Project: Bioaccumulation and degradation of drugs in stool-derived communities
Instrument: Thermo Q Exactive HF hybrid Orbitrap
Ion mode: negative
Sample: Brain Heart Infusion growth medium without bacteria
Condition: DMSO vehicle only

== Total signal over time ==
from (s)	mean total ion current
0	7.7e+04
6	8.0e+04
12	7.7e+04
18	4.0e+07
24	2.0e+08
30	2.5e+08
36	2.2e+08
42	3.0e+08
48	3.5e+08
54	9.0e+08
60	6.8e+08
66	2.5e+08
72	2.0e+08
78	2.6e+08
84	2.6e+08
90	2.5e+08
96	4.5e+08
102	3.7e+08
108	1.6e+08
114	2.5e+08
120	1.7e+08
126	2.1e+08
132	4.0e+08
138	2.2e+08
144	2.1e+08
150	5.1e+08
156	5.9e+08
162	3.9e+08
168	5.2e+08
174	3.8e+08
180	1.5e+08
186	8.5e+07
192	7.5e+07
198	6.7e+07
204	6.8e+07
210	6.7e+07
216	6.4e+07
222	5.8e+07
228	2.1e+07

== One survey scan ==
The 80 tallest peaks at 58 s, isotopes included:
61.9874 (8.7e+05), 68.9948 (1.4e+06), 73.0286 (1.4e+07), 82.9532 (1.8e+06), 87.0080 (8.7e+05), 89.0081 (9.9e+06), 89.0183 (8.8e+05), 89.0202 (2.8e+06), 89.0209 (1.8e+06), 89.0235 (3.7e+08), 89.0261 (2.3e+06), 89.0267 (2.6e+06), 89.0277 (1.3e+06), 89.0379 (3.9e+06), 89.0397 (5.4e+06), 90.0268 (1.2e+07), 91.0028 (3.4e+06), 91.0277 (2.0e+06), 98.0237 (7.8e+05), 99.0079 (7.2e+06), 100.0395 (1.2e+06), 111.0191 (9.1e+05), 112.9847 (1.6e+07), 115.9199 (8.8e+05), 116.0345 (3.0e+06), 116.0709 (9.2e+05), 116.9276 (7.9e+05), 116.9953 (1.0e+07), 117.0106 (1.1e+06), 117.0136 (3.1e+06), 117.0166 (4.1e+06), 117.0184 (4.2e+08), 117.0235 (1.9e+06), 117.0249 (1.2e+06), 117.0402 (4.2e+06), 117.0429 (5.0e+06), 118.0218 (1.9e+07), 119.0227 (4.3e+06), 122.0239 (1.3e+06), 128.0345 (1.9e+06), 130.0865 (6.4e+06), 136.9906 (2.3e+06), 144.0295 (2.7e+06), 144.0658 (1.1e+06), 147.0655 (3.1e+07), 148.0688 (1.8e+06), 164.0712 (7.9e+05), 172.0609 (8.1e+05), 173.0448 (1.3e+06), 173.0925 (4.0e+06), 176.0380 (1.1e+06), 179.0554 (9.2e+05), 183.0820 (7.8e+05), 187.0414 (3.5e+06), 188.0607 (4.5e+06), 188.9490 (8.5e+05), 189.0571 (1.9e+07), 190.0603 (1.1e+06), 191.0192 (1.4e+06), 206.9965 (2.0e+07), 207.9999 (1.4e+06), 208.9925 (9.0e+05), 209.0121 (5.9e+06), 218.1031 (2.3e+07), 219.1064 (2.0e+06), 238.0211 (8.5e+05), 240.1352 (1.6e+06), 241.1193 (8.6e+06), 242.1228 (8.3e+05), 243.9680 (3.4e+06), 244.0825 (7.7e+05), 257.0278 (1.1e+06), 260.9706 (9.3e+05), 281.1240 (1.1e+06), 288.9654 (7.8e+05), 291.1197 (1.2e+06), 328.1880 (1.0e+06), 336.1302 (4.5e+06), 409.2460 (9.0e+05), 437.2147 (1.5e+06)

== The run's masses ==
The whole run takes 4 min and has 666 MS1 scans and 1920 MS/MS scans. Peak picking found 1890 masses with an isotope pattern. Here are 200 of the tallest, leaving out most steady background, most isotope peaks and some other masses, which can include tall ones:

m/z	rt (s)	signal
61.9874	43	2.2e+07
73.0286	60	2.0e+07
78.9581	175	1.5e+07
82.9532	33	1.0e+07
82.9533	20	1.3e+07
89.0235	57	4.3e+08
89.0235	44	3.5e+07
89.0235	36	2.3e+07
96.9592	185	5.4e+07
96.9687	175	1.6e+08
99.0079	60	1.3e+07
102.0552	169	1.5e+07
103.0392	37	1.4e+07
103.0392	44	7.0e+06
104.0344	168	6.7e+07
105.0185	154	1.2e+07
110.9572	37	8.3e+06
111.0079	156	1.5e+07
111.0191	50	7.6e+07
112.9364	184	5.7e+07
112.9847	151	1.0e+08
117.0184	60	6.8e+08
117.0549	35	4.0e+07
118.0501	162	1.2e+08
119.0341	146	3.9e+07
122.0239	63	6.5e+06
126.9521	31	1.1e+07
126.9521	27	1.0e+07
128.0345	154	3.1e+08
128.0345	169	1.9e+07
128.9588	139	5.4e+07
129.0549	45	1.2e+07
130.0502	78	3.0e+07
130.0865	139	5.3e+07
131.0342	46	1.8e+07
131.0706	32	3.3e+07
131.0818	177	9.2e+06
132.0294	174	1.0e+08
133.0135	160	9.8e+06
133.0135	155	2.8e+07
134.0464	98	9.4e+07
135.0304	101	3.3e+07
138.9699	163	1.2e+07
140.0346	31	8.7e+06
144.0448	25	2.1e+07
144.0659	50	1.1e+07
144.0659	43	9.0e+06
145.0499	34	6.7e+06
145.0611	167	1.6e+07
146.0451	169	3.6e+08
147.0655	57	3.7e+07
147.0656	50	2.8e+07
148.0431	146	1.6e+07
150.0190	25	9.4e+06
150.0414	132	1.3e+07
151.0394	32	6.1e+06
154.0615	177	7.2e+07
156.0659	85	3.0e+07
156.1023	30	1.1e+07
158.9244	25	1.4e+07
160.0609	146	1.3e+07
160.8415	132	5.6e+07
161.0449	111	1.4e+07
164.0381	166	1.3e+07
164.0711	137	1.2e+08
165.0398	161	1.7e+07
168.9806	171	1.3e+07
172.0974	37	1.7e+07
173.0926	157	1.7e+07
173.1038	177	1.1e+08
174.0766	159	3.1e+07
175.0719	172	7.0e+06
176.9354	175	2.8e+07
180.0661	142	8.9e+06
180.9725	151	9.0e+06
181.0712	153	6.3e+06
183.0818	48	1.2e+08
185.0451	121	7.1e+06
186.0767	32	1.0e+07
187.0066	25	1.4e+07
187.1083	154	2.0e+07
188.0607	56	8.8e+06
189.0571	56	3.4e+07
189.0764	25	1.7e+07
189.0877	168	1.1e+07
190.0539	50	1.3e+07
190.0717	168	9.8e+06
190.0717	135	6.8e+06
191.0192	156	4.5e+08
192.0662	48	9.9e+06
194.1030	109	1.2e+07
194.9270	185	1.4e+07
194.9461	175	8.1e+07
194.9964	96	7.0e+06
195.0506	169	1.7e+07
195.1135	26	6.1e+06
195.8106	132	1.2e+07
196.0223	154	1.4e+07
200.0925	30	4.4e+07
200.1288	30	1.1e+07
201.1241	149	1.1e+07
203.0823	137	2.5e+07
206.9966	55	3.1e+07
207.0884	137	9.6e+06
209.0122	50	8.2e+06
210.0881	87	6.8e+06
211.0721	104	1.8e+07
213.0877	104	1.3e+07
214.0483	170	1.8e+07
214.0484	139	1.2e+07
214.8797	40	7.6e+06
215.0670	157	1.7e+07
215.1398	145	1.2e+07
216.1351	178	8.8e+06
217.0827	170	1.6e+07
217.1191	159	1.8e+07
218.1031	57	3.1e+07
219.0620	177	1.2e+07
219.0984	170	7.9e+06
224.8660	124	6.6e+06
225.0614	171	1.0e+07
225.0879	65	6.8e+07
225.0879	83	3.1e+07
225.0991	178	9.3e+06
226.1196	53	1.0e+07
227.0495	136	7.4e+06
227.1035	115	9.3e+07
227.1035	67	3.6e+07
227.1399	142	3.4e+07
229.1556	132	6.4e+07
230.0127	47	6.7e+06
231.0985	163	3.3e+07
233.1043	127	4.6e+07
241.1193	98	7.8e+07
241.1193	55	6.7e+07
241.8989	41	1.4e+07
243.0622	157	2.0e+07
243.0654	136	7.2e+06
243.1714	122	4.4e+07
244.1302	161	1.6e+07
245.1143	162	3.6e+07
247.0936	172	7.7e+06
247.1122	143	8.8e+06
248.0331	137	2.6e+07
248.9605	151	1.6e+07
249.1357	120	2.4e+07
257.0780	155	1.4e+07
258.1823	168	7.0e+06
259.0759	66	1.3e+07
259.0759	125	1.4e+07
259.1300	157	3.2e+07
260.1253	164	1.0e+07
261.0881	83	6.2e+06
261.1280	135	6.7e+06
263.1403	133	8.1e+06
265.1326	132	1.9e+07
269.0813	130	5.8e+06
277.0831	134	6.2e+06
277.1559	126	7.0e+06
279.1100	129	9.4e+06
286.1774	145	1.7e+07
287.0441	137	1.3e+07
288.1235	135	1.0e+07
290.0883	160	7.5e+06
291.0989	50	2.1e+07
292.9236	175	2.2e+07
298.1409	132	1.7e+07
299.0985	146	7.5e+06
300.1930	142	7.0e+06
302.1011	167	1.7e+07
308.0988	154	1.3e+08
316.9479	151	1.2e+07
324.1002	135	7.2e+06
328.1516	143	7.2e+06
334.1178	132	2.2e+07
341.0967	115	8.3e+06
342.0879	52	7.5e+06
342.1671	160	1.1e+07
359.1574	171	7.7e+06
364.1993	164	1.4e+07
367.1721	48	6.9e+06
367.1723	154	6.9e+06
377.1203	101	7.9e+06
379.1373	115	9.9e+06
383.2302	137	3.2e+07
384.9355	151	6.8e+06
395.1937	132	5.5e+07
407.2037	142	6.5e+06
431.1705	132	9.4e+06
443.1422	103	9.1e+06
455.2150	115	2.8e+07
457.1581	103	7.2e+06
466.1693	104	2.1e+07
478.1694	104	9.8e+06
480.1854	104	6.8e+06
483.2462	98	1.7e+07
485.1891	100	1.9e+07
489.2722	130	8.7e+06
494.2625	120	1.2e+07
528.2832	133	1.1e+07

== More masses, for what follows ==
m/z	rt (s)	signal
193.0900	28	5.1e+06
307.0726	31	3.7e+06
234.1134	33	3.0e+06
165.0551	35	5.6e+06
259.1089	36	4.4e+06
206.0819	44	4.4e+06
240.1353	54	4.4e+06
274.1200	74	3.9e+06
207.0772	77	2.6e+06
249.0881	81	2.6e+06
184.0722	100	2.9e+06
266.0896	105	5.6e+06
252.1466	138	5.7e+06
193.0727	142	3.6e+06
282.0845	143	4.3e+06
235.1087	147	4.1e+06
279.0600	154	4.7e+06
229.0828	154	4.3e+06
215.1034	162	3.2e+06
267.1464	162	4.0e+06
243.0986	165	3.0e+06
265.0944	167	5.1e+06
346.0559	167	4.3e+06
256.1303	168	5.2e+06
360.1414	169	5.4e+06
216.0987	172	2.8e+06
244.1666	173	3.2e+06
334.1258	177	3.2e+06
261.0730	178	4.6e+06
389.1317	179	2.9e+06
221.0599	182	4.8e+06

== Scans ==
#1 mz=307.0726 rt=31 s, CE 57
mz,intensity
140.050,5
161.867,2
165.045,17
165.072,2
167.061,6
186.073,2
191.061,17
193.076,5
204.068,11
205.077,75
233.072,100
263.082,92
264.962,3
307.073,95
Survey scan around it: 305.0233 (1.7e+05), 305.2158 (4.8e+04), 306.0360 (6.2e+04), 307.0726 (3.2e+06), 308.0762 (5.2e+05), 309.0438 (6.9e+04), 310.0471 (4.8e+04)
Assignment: Likely Flazin, O=C(O)c1cc2c([nH]c3ccccc32)c(-c2ccc(CO)o2)n1 (C17H12N2O4, [M-H]-). Estimated probability 0.75. Class: Harmala alkaloids.
Assigned peaks:
  307.073 precursor
  263.082 C16H11N2O2- loss of CO2
  233.072 C15H9N2O- loss of C2H2O3
  205.077 C14H9N2- loss of C3H2O4
  193.076 C13H9N2- loss of C4H2O4
  191.061 C13H7N2- loss of C4H4O4
  167.061 C11H7N2- loss of C6H4O4
  140.050 C10H6N- loss of C7H5NO4
Chance of each structure for C17H12N2O4 [M-H]-:
  75% Flazin, O=C(O)c1cc2c([nH]c3ccccc32)c(-c2ccc(CO)o2)n1
  25% other

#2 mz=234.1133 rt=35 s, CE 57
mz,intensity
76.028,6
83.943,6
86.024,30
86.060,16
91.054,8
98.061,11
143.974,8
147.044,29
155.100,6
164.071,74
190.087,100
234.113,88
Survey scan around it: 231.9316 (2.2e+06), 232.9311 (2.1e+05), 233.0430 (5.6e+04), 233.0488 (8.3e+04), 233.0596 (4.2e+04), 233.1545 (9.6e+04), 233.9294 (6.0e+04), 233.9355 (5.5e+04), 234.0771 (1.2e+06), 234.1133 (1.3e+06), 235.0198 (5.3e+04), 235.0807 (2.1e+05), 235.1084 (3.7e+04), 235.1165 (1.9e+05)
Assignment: Likely Phe-C4:0, CCCC(=O)NC(Cc1ccccc1)C(=O)O (C13H17NO3, [M-H]-). Estimated probability 0.78. Class: Carboxylic acids and derivatives.
Assigned peaks:
  234.113 precursor
  190.087 C11H12NO2- loss of C2H4O
  164.071 C9H10NO2- (*NC(Cc1ccccc1)C(=O)O)
  147.044 C9H7O2- (*C(Cc1ccccc1)C(=O)O)
  98.061 C5H8NO- loss of C8H8O2
  91.054 C7H7- (*Cc1ccccc1)
  86.060 C4H8NO- (*NC(=O)CCC)
  86.024 C3H4NO2- loss of C10H12O
Chance of each structure for C13H17NO3 [M-H]-:
  78% Phe-C4:0, CCCC(=O)NC(Cc1ccccc1)C(=O)O
  10% 2-(2-methylpropanoylamino)-3-phenylpropanoic acid, CC(C)C(=O)NC(Cc1ccccc1)C(=O)O
  12% other

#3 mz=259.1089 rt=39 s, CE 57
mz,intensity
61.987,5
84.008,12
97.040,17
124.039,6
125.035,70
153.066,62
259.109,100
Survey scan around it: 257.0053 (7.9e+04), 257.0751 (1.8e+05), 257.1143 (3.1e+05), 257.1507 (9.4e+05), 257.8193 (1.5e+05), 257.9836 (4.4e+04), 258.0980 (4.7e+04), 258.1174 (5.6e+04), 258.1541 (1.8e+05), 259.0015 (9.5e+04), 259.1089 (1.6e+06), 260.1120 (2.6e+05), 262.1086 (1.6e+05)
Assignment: C14H16N2O3, seen as [M-H]-. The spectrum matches cyclo(tyrosyl-prolyl), O=C1C(Cc2ccc(O)cc2)N=C(O)C2CCCN12 (MSI level 2). No standard was run, so an isomer is possible. Class: Carboxylic acids and derivatives.
Assigned peaks:
  259.109 precursor
  153.066 C7H9N2O2- (*C1N=C(O)C2CCCN2C1=O)
  125.035 C5H5N2O2- loss of C9H10O
  124.039 C6H6NO2- loss of C8H9NO
  97.040 C4H5N2O- loss of C10H10O2
  84.008 C3H2NO2- loss of C11H13NO

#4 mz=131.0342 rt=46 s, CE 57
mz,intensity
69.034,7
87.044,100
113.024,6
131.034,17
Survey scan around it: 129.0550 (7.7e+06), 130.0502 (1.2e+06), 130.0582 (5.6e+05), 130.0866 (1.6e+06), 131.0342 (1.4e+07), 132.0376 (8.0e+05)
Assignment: [M-H]- of C5H8O4; best candidate, uncertain: Glutaric acid, O=C(O)CCCC(=O)O. Estimated probability 0.65.
Assigned peaks:
  131.034 precursor
  113.024 C5H5O3- loss of H2O
  87.044 C4H7O2- loss of CO2
  69.034 C4H5O- loss of CH2O3
Chance of each structure for C5H8O4 [M-H]-:
  65% Glutaric acid, O=C(O)CCCC(=O)O
  4% Methylsuccinic acid, CC(CC(=O)O)C(=O)O
  3% 2-hydroxy-2-methyl-3-oxobutanoic acid, CC(=O)C(C)(O)C(=O)O
  28% other

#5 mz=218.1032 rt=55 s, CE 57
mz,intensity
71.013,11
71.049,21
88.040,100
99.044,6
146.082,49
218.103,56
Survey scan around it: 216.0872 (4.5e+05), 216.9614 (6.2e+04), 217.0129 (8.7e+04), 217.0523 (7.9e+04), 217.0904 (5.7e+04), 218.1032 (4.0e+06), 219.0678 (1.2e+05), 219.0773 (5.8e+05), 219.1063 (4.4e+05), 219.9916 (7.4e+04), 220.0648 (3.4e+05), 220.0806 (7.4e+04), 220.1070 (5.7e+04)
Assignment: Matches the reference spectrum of pantothenic acid. Formula C9H17NO5, ion [M-H]-, structure C(=O)(NCCC(=O)O)C(O)C(C)(C)CO. Class: Organic oxygen compounds / Organooxygen compounds.
Assigned peaks:
  218.103 precursor
  146.082 C6H12NO3- (*NC(=O)C(O)C(C)(C)CO)
  99.044 C5H7O2- loss of C4H9NO3
  88.040 C3H6NO2- loss of C6H10O3
  71.049 C4H7O- (*C(C)(C)CO)
  71.013 C3H3O2- loss of C6H13NO3

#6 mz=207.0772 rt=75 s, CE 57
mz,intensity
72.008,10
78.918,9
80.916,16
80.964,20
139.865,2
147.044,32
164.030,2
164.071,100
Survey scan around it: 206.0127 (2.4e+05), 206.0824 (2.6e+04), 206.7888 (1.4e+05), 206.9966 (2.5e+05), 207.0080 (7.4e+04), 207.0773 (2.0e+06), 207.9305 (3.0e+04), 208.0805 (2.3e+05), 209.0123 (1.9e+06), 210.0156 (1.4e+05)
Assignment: Likely N-carbamoylphenylalanine, NC(=O)NC(Cc1ccccc1)C(=O)O (C10H12N2O3, [M-H]-). Estimated probability 0.77. Class: Carboxylic acids and derivatives.
Assigned peaks:
  164.071 C9H10NO2- loss of HNCO
  147.044 C9H7O2- (*C(Cc1ccccc1)C(=O)O)
  72.008 C2H2NO2- loss of C8H9NO
Chance of each structure for C10H12N2O3 [M-H]-:
  77% N-carbamoylphenylalanine, NC(=O)NC(Cc1ccccc1)C(=O)O
  23% other

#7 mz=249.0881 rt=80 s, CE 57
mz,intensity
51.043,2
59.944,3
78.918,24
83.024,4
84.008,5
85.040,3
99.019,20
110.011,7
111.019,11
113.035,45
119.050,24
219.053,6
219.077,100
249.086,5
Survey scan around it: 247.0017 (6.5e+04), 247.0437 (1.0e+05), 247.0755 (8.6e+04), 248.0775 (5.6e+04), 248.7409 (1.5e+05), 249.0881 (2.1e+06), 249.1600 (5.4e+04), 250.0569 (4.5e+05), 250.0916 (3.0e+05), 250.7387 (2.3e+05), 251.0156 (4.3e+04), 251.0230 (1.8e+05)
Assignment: Likely Cyclo-(D-seryl-tyrosyl), O=C1NC(Cc2ccc(O)cc2)C(=O)NC1CO or a close isomer (C12H14N2O4, [M-H]-). Estimated probability 0.75. Class: Carboxylic acids and derivatives.
Assigned peaks:
  249.086 precursor
  219.077 C11H11N2O3- loss of CH2O
  119.050 C8H7O- loss of C4H6N2O3
  113.035 C4H5N2O2- loss of C8H8O2
  111.019 C4H3N2O2- loss of C8H10O2
  99.019 C3H3N2O2- loss of C9H10O2
  84.008 C3H2NO2- loss of C9H11NO2
  83.024 C3H3N2O- loss of C9H10O3

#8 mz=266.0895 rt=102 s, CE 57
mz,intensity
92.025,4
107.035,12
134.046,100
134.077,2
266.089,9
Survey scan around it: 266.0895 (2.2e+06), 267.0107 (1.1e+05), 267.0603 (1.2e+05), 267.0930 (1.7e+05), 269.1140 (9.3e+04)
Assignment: Likely Adenosine, Nc1ncnc2c1ncn2C1OC(CO)C(O)C1O (C10H13N5O4, [M-H]-). Estimated probability 0.78.
Assigned peaks:
  266.089 precursor
  134.046 C5H4N5- deprotonated adenine
  92.025 C4H2N3- loss of C6H10N2O4
Chance of each structure for C10H13N5O4 [M-H]-:
  78% Adenosine, Nc1ncnc2c1ncn2C1OC(CO)C(O)C1O
  22% other

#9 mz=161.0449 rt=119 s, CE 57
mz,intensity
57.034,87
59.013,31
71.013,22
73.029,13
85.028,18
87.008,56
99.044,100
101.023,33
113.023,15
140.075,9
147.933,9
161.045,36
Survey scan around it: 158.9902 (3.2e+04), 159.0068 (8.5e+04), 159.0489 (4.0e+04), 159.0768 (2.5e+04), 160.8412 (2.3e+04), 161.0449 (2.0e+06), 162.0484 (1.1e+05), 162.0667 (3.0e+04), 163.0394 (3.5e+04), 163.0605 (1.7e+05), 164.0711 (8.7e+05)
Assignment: C6H10O5, [M-H]-: Meglutol or an isomer (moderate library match). CC(O)(CC(=O)O)CC(=O)O. Compound class: Lipids and lipid-like molecules / Fatty Acyls.
Assigned peaks:
  161.045 precursor
  101.023 C4H5O3- loss of C2H4O2
  99.044 C5H7O2- loss of CH2O3
  73.029 C3H5O2- loss of C3H4O3
  59.013 C2H3O2- loss of C4H6O3
  57.034 C3H5O- loss of C3H4O4

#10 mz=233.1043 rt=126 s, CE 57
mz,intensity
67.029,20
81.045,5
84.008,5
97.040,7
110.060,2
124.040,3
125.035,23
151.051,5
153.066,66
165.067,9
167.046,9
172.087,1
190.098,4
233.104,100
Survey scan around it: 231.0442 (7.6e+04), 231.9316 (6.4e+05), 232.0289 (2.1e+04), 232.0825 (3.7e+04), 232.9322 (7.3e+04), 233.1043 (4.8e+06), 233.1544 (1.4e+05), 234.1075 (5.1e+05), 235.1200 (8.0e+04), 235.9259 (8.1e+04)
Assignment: Tentative: Cyclo(his-pro) (C11H14N4O2, [M-H]-), O=C1NC(Cc2cnc[nH]2)C(=O)N2CCCC12, or a close isomer. Belongs to Organic acids and derivatives / Carboxylic acids and derivatives.
Assigned peaks:
  233.104 precursor
  190.098 C10H12N3O- loss of HNCO
  165.067 C8H9N2O2- loss of C3H4N2
  153.066 C7H9N2O2- loss of C4H4N2
  151.051 C7H7N2O2- loss of C4H6N2
  125.035 C5H5N2O2- loss of C6H8N2
  97.040 C4H5N2O- loss of C7H8N2O
  84.008 C3H2NO2- loss of C8H11N3
  81.045 C4H5N2- loss of C7H8N2O2
  67.029 C3H3N2- loss of C8H10N2O2

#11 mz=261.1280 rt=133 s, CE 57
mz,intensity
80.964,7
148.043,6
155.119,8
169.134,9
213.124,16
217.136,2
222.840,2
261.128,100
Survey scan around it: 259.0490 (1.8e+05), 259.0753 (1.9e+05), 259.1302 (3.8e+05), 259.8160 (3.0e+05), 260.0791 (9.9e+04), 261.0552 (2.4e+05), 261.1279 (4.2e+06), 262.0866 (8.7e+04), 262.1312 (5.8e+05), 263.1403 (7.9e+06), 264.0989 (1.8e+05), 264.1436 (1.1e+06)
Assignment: [M-H]- of C11H22N2O3S; a weak lead is Leu-met, CSCCC(NC(=O)C(N)CC(C)C)C(=O)O or something close to it. Estimated probability 0.54. Class: Carboxylic acids and derivatives.
Assigned peaks:
  261.128 precursor
  217.136 C10H21N2OS- loss of CO2
  213.124 C10H17N2O3- loss of CH4S
  169.134 C9H17N2O- loss of C2H4O2S
  155.119 C8H15N2O- loss of C3H6O2S
  148.043 C5H10NO2S- loss of C6H11NO
  80.964 HO3S- loss of C11H20N2
Chance of each structure for C11H22N2O3S [M-H]-:
  18% H-Ile-Met-OH, CCC(C)C(N)C(=O)NC(CCSC)C(=O)O
  18% Leu-met, CSCCC(NC(=O)C(N)CC(C)C)C(=O)O
  64% other

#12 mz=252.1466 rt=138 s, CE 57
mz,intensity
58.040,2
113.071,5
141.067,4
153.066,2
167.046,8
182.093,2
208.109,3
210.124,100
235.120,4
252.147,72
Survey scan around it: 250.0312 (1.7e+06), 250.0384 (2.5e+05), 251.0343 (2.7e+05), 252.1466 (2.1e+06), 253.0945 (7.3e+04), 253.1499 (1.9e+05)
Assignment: [M-H]- of C11H19N5O2; a weak lead is Verpacamide A, NC(N)=NCCCC1NC(=O)C2CCCN2C1=O or something close to it. Estimated probability 0.62. Class: Carboxylic acids and derivatives.
Assigned peaks:
  252.147 precursor
  235.120 C11H15N4O2- loss of NH3
  210.124 C10H16N3O2- loss of CH2N2
  141.067 C6H9N2O2- loss of C5H9N3
  113.071 C5H9N2O- loss of C6H9N3O

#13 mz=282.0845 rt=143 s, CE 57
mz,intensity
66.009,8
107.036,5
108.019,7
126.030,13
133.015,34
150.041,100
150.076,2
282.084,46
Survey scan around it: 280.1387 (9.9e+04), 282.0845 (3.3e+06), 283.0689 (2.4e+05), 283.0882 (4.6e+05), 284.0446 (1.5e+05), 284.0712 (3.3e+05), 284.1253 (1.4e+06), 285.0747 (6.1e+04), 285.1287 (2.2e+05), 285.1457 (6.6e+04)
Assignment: Level 2: Guanosine | C10H13N5O5 | [M-H]- | Nc1nc(=O)c2ncn(C3OC(CO)C(O)C3O)c2[nH]1 Regioisomers cannot be ruled out by MS2. Class: Nucleosides, nucleotides, and analogues / Purine nucleosides.
Assigned peaks:
  282.084 precursor
  150.041 C5H4N5O- (*n1cnc2c(=O)nc(N)[nH]c21)
  126.030 C4H4N3O2- loss of C6H8N2O3
  108.019 C4H2N3O- loss of C6H10N2O4

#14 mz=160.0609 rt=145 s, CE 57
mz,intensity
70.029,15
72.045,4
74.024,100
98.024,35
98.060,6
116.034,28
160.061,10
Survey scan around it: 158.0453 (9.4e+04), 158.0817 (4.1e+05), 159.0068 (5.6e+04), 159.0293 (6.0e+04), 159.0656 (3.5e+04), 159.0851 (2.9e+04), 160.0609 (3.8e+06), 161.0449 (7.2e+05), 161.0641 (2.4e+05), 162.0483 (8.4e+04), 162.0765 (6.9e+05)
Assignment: Level 2: C6H11NO4 | [M-H]- | CC(=O)NC(C(=O)O)C(C)O Isomers are not excluded.
Assigned peaks:
  160.061 precursor
  116.034 C4H6NO3- loss of C2H4O
  98.024 C4H4NO2- loss of C2H6O2
  74.024 C2H4NO2- glycinate
  72.045 C3H6NO- loss of C3H4O3
  70.029 C3H4NO- loss of C3H6O3

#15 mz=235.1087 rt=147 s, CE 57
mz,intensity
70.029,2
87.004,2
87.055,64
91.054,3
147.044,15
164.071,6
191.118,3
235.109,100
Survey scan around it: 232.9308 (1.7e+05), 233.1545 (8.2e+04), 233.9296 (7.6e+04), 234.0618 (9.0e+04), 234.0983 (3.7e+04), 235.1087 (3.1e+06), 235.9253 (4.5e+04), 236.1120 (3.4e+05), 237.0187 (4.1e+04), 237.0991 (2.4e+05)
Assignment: [M-H]-, C12H16N2O3, CC(N)C(=O)NC(Cc1ccccc1)C(=O)O, Ala-phe [level 2] Isomers are not excluded. (Carboxylic acids and derivatives).
Assigned peaks:
  235.109 precursor
  191.118 C11H15N2O- loss of CO2
  164.071 C9H10NO2- (*NC(Cc1ccccc1)C(=O)O)
  147.044 C9H7O2- (*C(Cc1ccccc1)C(=O)O)
  91.054 C7H7- (*Cc1ccccc1)
  87.055 C3H7N2O- loss of C9H8O2

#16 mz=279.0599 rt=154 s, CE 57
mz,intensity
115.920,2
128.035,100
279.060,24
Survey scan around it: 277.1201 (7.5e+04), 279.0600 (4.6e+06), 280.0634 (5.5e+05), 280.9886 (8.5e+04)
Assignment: [M+Na-2H]- of C10H14N2O6; a weak lead is PyroGlu-Glu, O=C(O)CCC(NC(=O)C1CCC(=O)N1)C(=O)O or something close to it. Estimated probability 0.65. Class: Carboxylic acids and derivatives. This ion alone may not settle the call.
Assigned peaks:
  279.060 precursor
  128.035 C5H6NO3- loss of C5H6NNaO3

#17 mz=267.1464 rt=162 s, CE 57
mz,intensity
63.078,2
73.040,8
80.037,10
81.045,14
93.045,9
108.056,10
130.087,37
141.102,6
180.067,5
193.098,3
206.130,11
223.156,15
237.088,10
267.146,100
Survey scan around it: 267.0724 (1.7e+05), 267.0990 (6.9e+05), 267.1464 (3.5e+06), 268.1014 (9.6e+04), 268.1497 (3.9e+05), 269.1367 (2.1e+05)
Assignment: [M-H]- of C12H20N4O3; a weak lead is Histidinyl-Leucine, CC(C)CC(NC(=O)C(N)Cc1c[nH]cn1)C(=O)O or something close to it. Estimated probability 0.58. Class: Carboxylic acids and derivatives.
Assigned peaks:
  267.146 precursor
  223.156 C11H19N4O- loss of CO2
  206.130 C11H16N3O- loss of CH3NO2
  193.098 C10H13N2O2- loss of C2H6N2O
  180.067 C9H10NO3- loss of C3H9N3
  141.102 C7H13N2O- loss of C5H6N2O2
  130.087 C6H12NO2- loss of C6H7N3O
  108.056 C5H6N3- loss of C7H13NO3
  93.045 C5H5N2- loss of C7H14N2O3
  81.045 C4H5N2- loss of C8H14N2O3
  73.040 C2H5N2O- loss of C10H14N2O2
Chance of each structure for C12H20N4O3 [M-H]-:
  26% Histidinyl-Leucine, CC(C)CC(NC(=O)C(N)Cc1c[nH]cn1)C(=O)O
  16% Histidinyl-Isoleucine, CCC(C)C(NC(=O)C(N)Cc1c[nH]cn1)C(=O)O
  58% other

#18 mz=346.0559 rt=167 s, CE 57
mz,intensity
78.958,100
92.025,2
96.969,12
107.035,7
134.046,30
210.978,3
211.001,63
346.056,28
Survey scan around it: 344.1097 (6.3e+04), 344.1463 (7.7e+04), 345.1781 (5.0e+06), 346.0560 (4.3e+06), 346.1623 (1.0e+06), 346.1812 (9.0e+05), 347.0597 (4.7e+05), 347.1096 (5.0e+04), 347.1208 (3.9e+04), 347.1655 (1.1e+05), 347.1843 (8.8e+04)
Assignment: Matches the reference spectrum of 3'-AMP. Formula C10H14N5O7P, ion [M-H]-, structure Nc1ncnc2c1ncn2C1OC(CO)C(OP(=O)(O)O)C1O. A positional isomer or stereoisomer could give the same spectrum. Class: Nucleosides, nucleotides, and analogues > Ribonucleoside 3'-phosphates.
Assigned peaks:
  346.056 precursor
  96.969 H2O4P- dihydrogen phosphate
  78.958 O3P- metaphosphate

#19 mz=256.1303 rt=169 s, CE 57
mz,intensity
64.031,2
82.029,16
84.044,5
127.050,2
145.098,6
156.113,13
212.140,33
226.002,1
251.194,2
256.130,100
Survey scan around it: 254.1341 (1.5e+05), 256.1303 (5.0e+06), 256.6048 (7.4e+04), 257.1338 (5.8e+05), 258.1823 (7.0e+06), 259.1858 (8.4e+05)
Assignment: Likely PyroGlu-Lys, NCCCCC(NC(=O)C1CCC(=O)N1)C(=O)O or a close isomer (C11H19N3O4, [M-H]-). Estimated probability 0.70. Class: Carboxylic acids and derivatives.
Assigned peaks:
  256.130 precursor
  212.140 C10H18N3O2- loss of CO2
  156.113 C7H14N3O- loss of C4H4O3
  145.098 C6H13N2O2- loss of C5H5NO2
  127.050 C5H7N2O2- loss of C6H11NO2
  84.044 C4H6NO- loss of C7H12N2O3
  82.029 C4H4NO- loss of C7H14N2O3

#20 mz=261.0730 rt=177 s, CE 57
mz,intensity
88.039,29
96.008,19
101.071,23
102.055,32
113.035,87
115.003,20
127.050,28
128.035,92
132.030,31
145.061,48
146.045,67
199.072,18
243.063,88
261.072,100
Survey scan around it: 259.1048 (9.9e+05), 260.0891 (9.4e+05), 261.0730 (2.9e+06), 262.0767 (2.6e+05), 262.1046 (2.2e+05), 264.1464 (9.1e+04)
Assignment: Formula C9H14N2O7, ion [M-H]-. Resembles Asp-Glu (C(=O)(O)C(CCC(=O)O)NC(=O)C(N)CC(=O)O) but not peak for peak; possibly an isomer. (Organic acids and derivatives / Carboxylic acids and derivatives).
Assigned peaks:
  261.072 precursor
  243.063 C9H11N2O6- loss of H2O
  199.072 C8H11N2O4- loss of CH2O3
  146.045 C5H8NO4- loss of C4H5NO3
  128.035 C5H6NO3- loss of C4H7NO4
  113.035 C4H5N2O2- loss of C5H8O5
  102.055 C4H8NO2- loss of C5H5NO5
  96.008 C4H2NO2- loss of C5H11NO5

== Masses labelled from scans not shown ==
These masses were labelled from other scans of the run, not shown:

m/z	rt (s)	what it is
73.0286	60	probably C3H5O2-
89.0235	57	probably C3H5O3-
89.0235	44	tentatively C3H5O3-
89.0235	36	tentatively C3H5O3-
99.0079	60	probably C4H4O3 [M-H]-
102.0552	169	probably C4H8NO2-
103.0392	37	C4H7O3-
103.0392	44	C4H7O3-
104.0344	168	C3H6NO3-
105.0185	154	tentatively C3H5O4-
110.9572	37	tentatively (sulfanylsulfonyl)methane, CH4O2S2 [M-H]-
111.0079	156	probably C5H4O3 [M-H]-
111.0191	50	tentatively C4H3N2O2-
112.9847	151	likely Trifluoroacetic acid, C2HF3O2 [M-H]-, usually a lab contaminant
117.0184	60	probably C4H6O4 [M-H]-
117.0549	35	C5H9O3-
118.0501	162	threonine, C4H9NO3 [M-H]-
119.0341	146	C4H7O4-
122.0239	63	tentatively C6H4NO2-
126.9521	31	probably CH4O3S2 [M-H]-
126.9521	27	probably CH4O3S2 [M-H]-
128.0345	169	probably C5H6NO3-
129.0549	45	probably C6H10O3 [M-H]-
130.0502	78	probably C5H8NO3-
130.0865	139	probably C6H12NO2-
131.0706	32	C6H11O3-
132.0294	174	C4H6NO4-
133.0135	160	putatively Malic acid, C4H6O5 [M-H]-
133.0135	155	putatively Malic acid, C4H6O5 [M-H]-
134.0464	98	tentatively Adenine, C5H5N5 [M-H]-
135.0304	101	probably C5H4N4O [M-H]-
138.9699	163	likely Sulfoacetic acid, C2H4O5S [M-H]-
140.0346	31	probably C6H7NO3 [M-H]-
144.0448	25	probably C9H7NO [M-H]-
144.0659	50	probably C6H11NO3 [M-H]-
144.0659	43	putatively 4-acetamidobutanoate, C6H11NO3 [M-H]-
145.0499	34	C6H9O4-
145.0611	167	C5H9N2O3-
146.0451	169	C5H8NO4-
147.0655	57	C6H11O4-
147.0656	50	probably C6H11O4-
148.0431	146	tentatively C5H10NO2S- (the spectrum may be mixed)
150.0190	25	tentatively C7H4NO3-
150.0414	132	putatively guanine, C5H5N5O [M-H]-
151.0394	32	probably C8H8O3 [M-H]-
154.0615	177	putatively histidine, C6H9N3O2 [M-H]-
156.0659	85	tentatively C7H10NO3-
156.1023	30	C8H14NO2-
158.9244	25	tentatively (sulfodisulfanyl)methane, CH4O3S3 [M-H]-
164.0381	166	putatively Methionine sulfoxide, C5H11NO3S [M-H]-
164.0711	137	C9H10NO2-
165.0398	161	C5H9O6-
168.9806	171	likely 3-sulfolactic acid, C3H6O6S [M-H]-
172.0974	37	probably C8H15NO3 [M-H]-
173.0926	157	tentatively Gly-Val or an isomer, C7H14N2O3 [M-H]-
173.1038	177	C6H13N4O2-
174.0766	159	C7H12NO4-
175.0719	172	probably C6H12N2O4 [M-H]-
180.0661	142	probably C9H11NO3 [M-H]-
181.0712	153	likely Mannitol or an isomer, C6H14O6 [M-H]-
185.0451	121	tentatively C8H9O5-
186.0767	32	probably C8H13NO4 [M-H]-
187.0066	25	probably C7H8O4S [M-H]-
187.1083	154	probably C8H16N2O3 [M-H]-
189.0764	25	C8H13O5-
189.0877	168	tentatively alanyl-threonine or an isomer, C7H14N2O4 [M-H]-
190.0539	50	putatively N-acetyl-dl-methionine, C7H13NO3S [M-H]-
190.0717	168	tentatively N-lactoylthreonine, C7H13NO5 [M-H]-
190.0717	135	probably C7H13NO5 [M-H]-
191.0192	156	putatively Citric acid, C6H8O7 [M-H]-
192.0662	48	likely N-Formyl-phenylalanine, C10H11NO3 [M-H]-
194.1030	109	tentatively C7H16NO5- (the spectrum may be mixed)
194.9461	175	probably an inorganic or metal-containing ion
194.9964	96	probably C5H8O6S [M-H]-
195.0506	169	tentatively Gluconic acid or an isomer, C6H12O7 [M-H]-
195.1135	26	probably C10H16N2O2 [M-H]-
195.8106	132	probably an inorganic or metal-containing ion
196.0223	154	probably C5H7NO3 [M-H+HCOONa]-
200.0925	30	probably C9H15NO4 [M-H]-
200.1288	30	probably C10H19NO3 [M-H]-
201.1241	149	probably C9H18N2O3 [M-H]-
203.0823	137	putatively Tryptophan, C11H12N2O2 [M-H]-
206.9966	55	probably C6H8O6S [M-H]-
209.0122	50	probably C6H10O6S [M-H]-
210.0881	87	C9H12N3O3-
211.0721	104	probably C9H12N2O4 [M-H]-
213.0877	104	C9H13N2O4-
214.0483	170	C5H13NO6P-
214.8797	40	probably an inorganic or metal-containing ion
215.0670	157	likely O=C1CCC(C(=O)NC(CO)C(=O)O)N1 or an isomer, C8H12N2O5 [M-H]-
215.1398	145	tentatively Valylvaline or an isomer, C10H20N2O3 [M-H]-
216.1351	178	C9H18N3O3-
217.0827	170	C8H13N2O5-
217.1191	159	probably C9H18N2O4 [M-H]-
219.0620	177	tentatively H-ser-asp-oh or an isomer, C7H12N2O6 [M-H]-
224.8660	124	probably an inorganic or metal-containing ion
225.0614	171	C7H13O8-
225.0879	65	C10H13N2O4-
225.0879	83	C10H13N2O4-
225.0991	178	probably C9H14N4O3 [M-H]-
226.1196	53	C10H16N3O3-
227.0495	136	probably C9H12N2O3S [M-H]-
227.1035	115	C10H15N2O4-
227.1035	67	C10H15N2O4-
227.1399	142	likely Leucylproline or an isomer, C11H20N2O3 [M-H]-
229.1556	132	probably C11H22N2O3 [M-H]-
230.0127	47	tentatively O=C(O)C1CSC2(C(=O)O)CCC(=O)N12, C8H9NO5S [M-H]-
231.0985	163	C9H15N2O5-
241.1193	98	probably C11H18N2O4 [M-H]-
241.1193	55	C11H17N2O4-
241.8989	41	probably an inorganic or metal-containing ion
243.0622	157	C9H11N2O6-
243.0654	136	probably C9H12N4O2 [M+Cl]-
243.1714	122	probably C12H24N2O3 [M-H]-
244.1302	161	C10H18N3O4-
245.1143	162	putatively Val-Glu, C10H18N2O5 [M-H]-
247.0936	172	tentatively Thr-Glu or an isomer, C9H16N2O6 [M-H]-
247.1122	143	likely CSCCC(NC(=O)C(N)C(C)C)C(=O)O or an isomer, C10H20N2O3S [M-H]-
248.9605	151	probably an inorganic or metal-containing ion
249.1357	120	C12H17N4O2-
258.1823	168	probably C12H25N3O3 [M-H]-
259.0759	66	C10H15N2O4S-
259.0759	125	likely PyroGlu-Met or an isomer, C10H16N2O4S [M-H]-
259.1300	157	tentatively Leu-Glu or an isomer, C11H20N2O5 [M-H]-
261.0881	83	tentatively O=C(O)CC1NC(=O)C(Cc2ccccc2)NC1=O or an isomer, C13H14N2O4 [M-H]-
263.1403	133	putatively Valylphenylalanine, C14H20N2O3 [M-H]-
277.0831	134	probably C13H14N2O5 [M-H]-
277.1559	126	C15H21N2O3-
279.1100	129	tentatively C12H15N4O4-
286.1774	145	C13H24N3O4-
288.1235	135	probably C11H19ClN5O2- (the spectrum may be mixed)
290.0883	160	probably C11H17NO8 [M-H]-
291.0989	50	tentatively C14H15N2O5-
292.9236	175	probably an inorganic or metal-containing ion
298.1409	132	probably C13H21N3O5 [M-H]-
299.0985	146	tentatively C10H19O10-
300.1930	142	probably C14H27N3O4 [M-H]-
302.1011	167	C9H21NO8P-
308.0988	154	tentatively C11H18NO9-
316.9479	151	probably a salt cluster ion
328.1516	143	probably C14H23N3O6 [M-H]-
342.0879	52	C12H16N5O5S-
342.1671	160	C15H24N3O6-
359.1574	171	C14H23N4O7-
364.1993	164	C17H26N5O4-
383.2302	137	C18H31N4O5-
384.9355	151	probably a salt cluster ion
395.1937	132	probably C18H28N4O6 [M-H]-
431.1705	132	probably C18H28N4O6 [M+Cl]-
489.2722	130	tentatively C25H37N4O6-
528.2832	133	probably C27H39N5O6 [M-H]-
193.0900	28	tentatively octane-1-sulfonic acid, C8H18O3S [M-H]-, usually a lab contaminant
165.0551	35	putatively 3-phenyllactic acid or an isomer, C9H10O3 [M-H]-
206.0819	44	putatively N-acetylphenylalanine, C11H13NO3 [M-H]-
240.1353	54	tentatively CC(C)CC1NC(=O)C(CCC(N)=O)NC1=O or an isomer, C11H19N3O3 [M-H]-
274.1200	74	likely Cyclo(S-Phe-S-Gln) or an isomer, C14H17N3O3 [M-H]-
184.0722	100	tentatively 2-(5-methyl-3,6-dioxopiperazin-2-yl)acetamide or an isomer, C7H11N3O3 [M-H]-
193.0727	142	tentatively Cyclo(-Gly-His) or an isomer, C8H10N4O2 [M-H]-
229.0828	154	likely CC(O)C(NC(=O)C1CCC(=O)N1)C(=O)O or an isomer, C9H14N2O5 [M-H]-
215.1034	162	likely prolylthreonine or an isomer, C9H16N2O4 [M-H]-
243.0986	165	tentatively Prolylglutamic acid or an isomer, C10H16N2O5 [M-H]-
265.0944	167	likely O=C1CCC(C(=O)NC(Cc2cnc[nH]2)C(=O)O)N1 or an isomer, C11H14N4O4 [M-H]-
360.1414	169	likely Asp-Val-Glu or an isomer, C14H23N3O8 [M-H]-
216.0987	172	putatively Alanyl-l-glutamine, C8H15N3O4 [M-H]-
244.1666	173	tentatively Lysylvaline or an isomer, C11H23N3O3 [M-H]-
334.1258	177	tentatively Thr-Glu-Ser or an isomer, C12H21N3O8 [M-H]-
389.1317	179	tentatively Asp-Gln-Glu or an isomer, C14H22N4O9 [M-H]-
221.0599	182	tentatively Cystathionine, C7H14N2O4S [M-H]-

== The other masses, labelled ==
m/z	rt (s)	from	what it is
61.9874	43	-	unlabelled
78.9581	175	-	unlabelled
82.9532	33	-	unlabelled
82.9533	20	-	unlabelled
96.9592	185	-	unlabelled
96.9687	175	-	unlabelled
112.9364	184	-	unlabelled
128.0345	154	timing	probably [M-H]- of the molecule that gives 196.0223 (C5H7NO3)
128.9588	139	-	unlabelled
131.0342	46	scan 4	tentatively Glutaric acid, C5H8O4 [M-H]-
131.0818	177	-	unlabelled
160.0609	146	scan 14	putatively CC(=O)NC(C(=O)O)C(C)O, C6H11NO4 [M-H]-
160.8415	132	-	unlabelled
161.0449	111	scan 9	tentatively Meglutol or an isomer, C6H10O5 [M-H]-
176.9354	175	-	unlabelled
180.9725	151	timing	probably [M-H+HCOONa]- of the molecule that gives 112.9847 (likely Trifluoroacetic acid), usually a lab contaminant
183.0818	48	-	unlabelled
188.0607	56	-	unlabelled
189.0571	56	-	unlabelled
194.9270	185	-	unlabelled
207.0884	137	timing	probably [M-H]- of the molecule that gives 243.0654 (C9H12N4O2)
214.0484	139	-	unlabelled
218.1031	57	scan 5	putatively pantothenic acid, C9H17NO5 [M-H]-
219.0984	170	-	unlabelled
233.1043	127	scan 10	tentatively Cyclo(his-pro) or an isomer, C11H14N4O2 [M-H]-
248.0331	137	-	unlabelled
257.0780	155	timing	probably [M-H]- of the molecule that gives 279.0600 (tentatively PyroGlu-Glu or an isomer)
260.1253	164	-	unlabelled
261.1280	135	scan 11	tentatively Leu-met or an isomer, C11H22N2O3S [M-H]-
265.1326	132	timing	probably [M+Cl]- of the molecule that gives 229.1556 (C11H22N2O3)
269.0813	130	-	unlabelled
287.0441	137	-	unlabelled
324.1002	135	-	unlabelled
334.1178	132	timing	probably [M+Cl]- of the molecule that gives 298.1409 (C13H21N3O5)
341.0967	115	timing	probably [M+CF3COO]- of the molecule that gives 227.1035 (C10H16N2O4)
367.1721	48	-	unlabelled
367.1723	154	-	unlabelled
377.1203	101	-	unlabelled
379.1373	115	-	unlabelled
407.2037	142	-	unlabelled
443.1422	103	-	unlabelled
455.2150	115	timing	probably [2M-H]- of the molecule that gives 227.1035 (C10H16N2O4)
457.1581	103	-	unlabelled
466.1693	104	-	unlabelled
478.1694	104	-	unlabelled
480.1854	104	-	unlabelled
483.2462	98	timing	probably [2M-H]- of the molecule that gives 241.1193 (C11H18N2O4)
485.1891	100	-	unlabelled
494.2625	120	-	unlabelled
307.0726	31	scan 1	likely Flazin, C17H12N2O4 [M-H]-
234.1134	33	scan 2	likely Phe-C4:0, C13H17NO3 [M-H]-
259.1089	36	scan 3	putatively cyclo(tyrosyl-prolyl), C14H16N2O3 [M-H]-
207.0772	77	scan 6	likely N-carbamoylphenylalanine, C10H12N2O3 [M-H]-
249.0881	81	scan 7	likely Cyclo-(D-seryl-tyrosyl) or an isomer, C12H14N2O4 [M-H]-
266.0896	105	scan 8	likely Adenosine, C10H13N5O4 [M-H]-
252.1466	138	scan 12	tentatively Verpacamide A or an isomer, C11H19N5O2 [M-H]-
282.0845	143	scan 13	putatively Guanosine, C10H13N5O5 [M-H]-
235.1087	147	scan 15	putatively Ala-phe, C12H16N2O3 [M-H]-
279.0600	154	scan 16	tentatively PyroGlu-Glu or an isomer, C10H14N2O6 [M+Na-2H]-
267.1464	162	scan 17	tentatively Histidinyl-Leucine or an isomer, C12H20N4O3 [M-H]-
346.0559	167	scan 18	putatively 3'-AMP, C10H14N5O7P [M-H]-
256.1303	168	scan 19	likely PyroGlu-Lys or an isomer, C11H19N3O4 [M-H]-
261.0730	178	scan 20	tentatively Asp-Glu or an isomer, C9H14N2O7 [M-H]-

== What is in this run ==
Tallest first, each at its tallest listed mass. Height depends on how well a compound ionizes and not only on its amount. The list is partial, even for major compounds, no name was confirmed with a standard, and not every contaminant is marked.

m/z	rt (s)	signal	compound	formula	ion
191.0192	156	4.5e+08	putatively Citric acid	C6H8O7	[M-H]-
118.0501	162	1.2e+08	threonine	C4H9NO3	[M-H]-
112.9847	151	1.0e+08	likely Trifluoroacetic acid, usually a lab contaminant	C2HF3O2	[M-H]-
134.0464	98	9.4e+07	tentatively Adenine	C5H5N5	[M-H]-
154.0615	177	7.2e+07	putatively histidine	C6H9N3O2	[M-H]-
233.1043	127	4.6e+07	tentatively Cyclo(his-pro) or an isomer	C11H14N4O2	[M-H]-
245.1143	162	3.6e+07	putatively Val-Glu	C10H18N2O5	[M-H]-
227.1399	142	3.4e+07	likely Leucylproline or an isomer	C11H20N2O3	[M-H]-
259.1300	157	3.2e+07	tentatively Leu-Glu or an isomer	C11H20N2O5	[M-H]-
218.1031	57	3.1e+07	putatively pantothenic acid	C9H17NO5	[M-H]-
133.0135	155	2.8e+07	putatively Malic acid	C4H6O5	[M-H]-
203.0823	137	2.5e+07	putatively Tryptophan	C11H12N2O2	[M-H]-
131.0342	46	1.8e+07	tentatively Glutaric acid	C5H8O4	[M-H]-
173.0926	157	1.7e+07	tentatively Gly-Val or an isomer	C7H14N2O3	[M-H]-
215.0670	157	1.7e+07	likely O=C1CCC(C(=O)NC(CO)C(=O)O)N1 or an isomer	C8H12N2O5	[M-H]-
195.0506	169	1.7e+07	tentatively Gluconic acid or an isomer	C6H12O7	[M-H]-
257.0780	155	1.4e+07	tentatively PyroGlu-Glu or an isomer	C10H14N2O6	probably [M-H]-
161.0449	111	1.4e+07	tentatively Meglutol or an isomer	C6H10O5	[M-H]-
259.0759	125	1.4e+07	likely PyroGlu-Met or an isomer	C10H16N2O4S	[M-H]-
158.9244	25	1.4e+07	tentatively (sulfodisulfanyl)methane	CH4O3S3	[M-H]-
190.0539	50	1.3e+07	putatively N-acetyl-dl-methionine	C7H13NO3S	[M-H]-
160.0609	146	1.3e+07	putatively CC(=O)NC(C(=O)O)C(C)O	C6H11NO4	[M-H]-
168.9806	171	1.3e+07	likely 3-sulfolactic acid	C3H6O6S	[M-H]-
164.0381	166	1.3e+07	putatively Methionine sulfoxide	C5H11NO3S	[M-H]-
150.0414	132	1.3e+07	putatively guanine	C5H5N5O	[M-H]-
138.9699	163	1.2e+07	likely Sulfoacetic acid	C2H4O5S	[M-H]-
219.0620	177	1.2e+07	tentatively H-ser-asp-oh or an isomer	C7H12N2O6	[M-H]-
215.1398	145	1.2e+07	tentatively Valylvaline or an isomer	C10H20N2O3	[M-H]-
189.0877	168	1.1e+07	tentatively alanyl-threonine or an isomer	C7H14N2O4	[M-H]-
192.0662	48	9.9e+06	likely N-Formyl-phenylalanine	C10H11NO3	[M-H]-
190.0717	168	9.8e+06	tentatively N-lactoylthreonine	C7H13NO5	[M-H]-
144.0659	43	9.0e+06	putatively 4-acetamidobutanoate	C6H11NO3	[M-H]-
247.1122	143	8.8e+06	likely CSCCC(NC(=O)C(N)C(C)C)C(=O)O or an isomer	C10H20N2O3S	[M-H]-
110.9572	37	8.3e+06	tentatively (sulfanylsulfonyl)methane	CH4O2S2	[M-H]-
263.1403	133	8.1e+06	putatively Valylphenylalanine	C14H20N2O3	[M-H]-
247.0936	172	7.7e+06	tentatively Thr-Glu or an isomer	C9H16N2O6	[M-H]-
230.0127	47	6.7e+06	tentatively O=C(O)C1CSC2(C(=O)O)CCC(=O)N12	C8H9NO5S	[M-H]-
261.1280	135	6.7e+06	tentatively Leu-met or an isomer	C11H22N2O3S	[M-H]-
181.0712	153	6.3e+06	likely Mannitol or an isomer	C6H14O6	[M-H]-
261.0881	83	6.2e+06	tentatively O=C(O)CC1NC(=O)C(Cc2ccccc2)NC1=O or an isomer	C13H14N2O4	[M-H]-
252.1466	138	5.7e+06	tentatively Verpacamide A or an isomer	C11H19N5O2	[M-H]-
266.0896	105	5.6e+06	likely Adenosine	C10H13N5O4	[M-H]-
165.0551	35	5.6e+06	putatively 3-phenyllactic acid or an isomer	C9H10O3	[M-H]-
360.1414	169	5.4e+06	likely Asp-Val-Glu or an isomer	C14H23N3O8	[M-H]-
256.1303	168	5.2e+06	likely PyroGlu-Lys or an isomer	C11H19N3O4	[M-H]-
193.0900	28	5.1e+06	tentatively octane-1-sulfonic acid, usually a lab contaminant	C8H18O3S	[M-H]-
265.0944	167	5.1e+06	likely O=C1CCC(C(=O)NC(Cc2cnc[nH]2)C(=O)O)N1 or an isomer	C11H14N4O4	[M-H]-
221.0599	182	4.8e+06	tentatively Cystathionine	C7H14N2O4S	[M-H]-
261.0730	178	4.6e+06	tentatively Asp-Glu or an isomer	C9H14N2O7	[M-H]-
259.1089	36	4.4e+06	putatively cyclo(tyrosyl-prolyl)	C14H16N2O3	[M-H]-
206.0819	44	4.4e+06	putatively N-acetylphenylalanine	C11H13NO3	[M-H]-
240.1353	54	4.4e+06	tentatively CC(C)CC1NC(=O)C(CCC(N)=O)NC1=O or an isomer	C11H19N3O3	[M-H]-
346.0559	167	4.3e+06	putatively 3'-AMP	C10H14N5O7P	[M-H]-
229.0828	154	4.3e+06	likely CC(O)C(NC(=O)C1CCC(=O)N1)C(=O)O or an isomer	C9H14N2O5	[M-H]-
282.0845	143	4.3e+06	putatively Guanosine	C10H13N5O5	[M-H]-
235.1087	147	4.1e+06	putatively Ala-phe	C12H16N2O3	[M-H]-
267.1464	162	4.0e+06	tentatively Histidinyl-Leucine or an isomer	C12H20N4O3	[M-H]-
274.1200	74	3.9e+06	likely Cyclo(S-Phe-S-Gln) or an isomer	C14H17N3O3	[M-H]-
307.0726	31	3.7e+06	likely Flazin	C17H12N2O4	[M-H]-
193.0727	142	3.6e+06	tentatively Cyclo(-Gly-His) or an isomer	C8H10N4O2	[M-H]-
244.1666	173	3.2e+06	tentatively Lysylvaline or an isomer	C11H23N3O3	[M-H]-
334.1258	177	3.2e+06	tentatively Thr-Glu-Ser or an isomer	C12H21N3O8	[M-H]-
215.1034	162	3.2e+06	likely prolylthreonine or an isomer	C9H16N2O4	[M-H]-
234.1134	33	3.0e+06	likely Phe-C4:0	C13H17NO3	[M-H]-
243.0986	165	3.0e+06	tentatively Prolylglutamic acid or an isomer	C10H16N2O5	[M-H]-
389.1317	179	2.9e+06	tentatively Asp-Gln-Glu or an isomer	C14H22N4O9	[M-H]-
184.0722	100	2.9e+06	tentatively 2-(5-methyl-3,6-dioxopiperazin-2-yl)acetamide or an isomer	C7H11N3O3	[M-H]-
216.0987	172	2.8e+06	putatively Alanyl-l-glutamine	C8H15N3O4	[M-H]-
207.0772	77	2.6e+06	likely N-carbamoylphenylalanine	C10H12N2O3	[M-H]-
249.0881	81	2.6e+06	likely Cyclo-(D-seryl-tyrosyl) or an isomer	C12H14N2O4	[M-H]-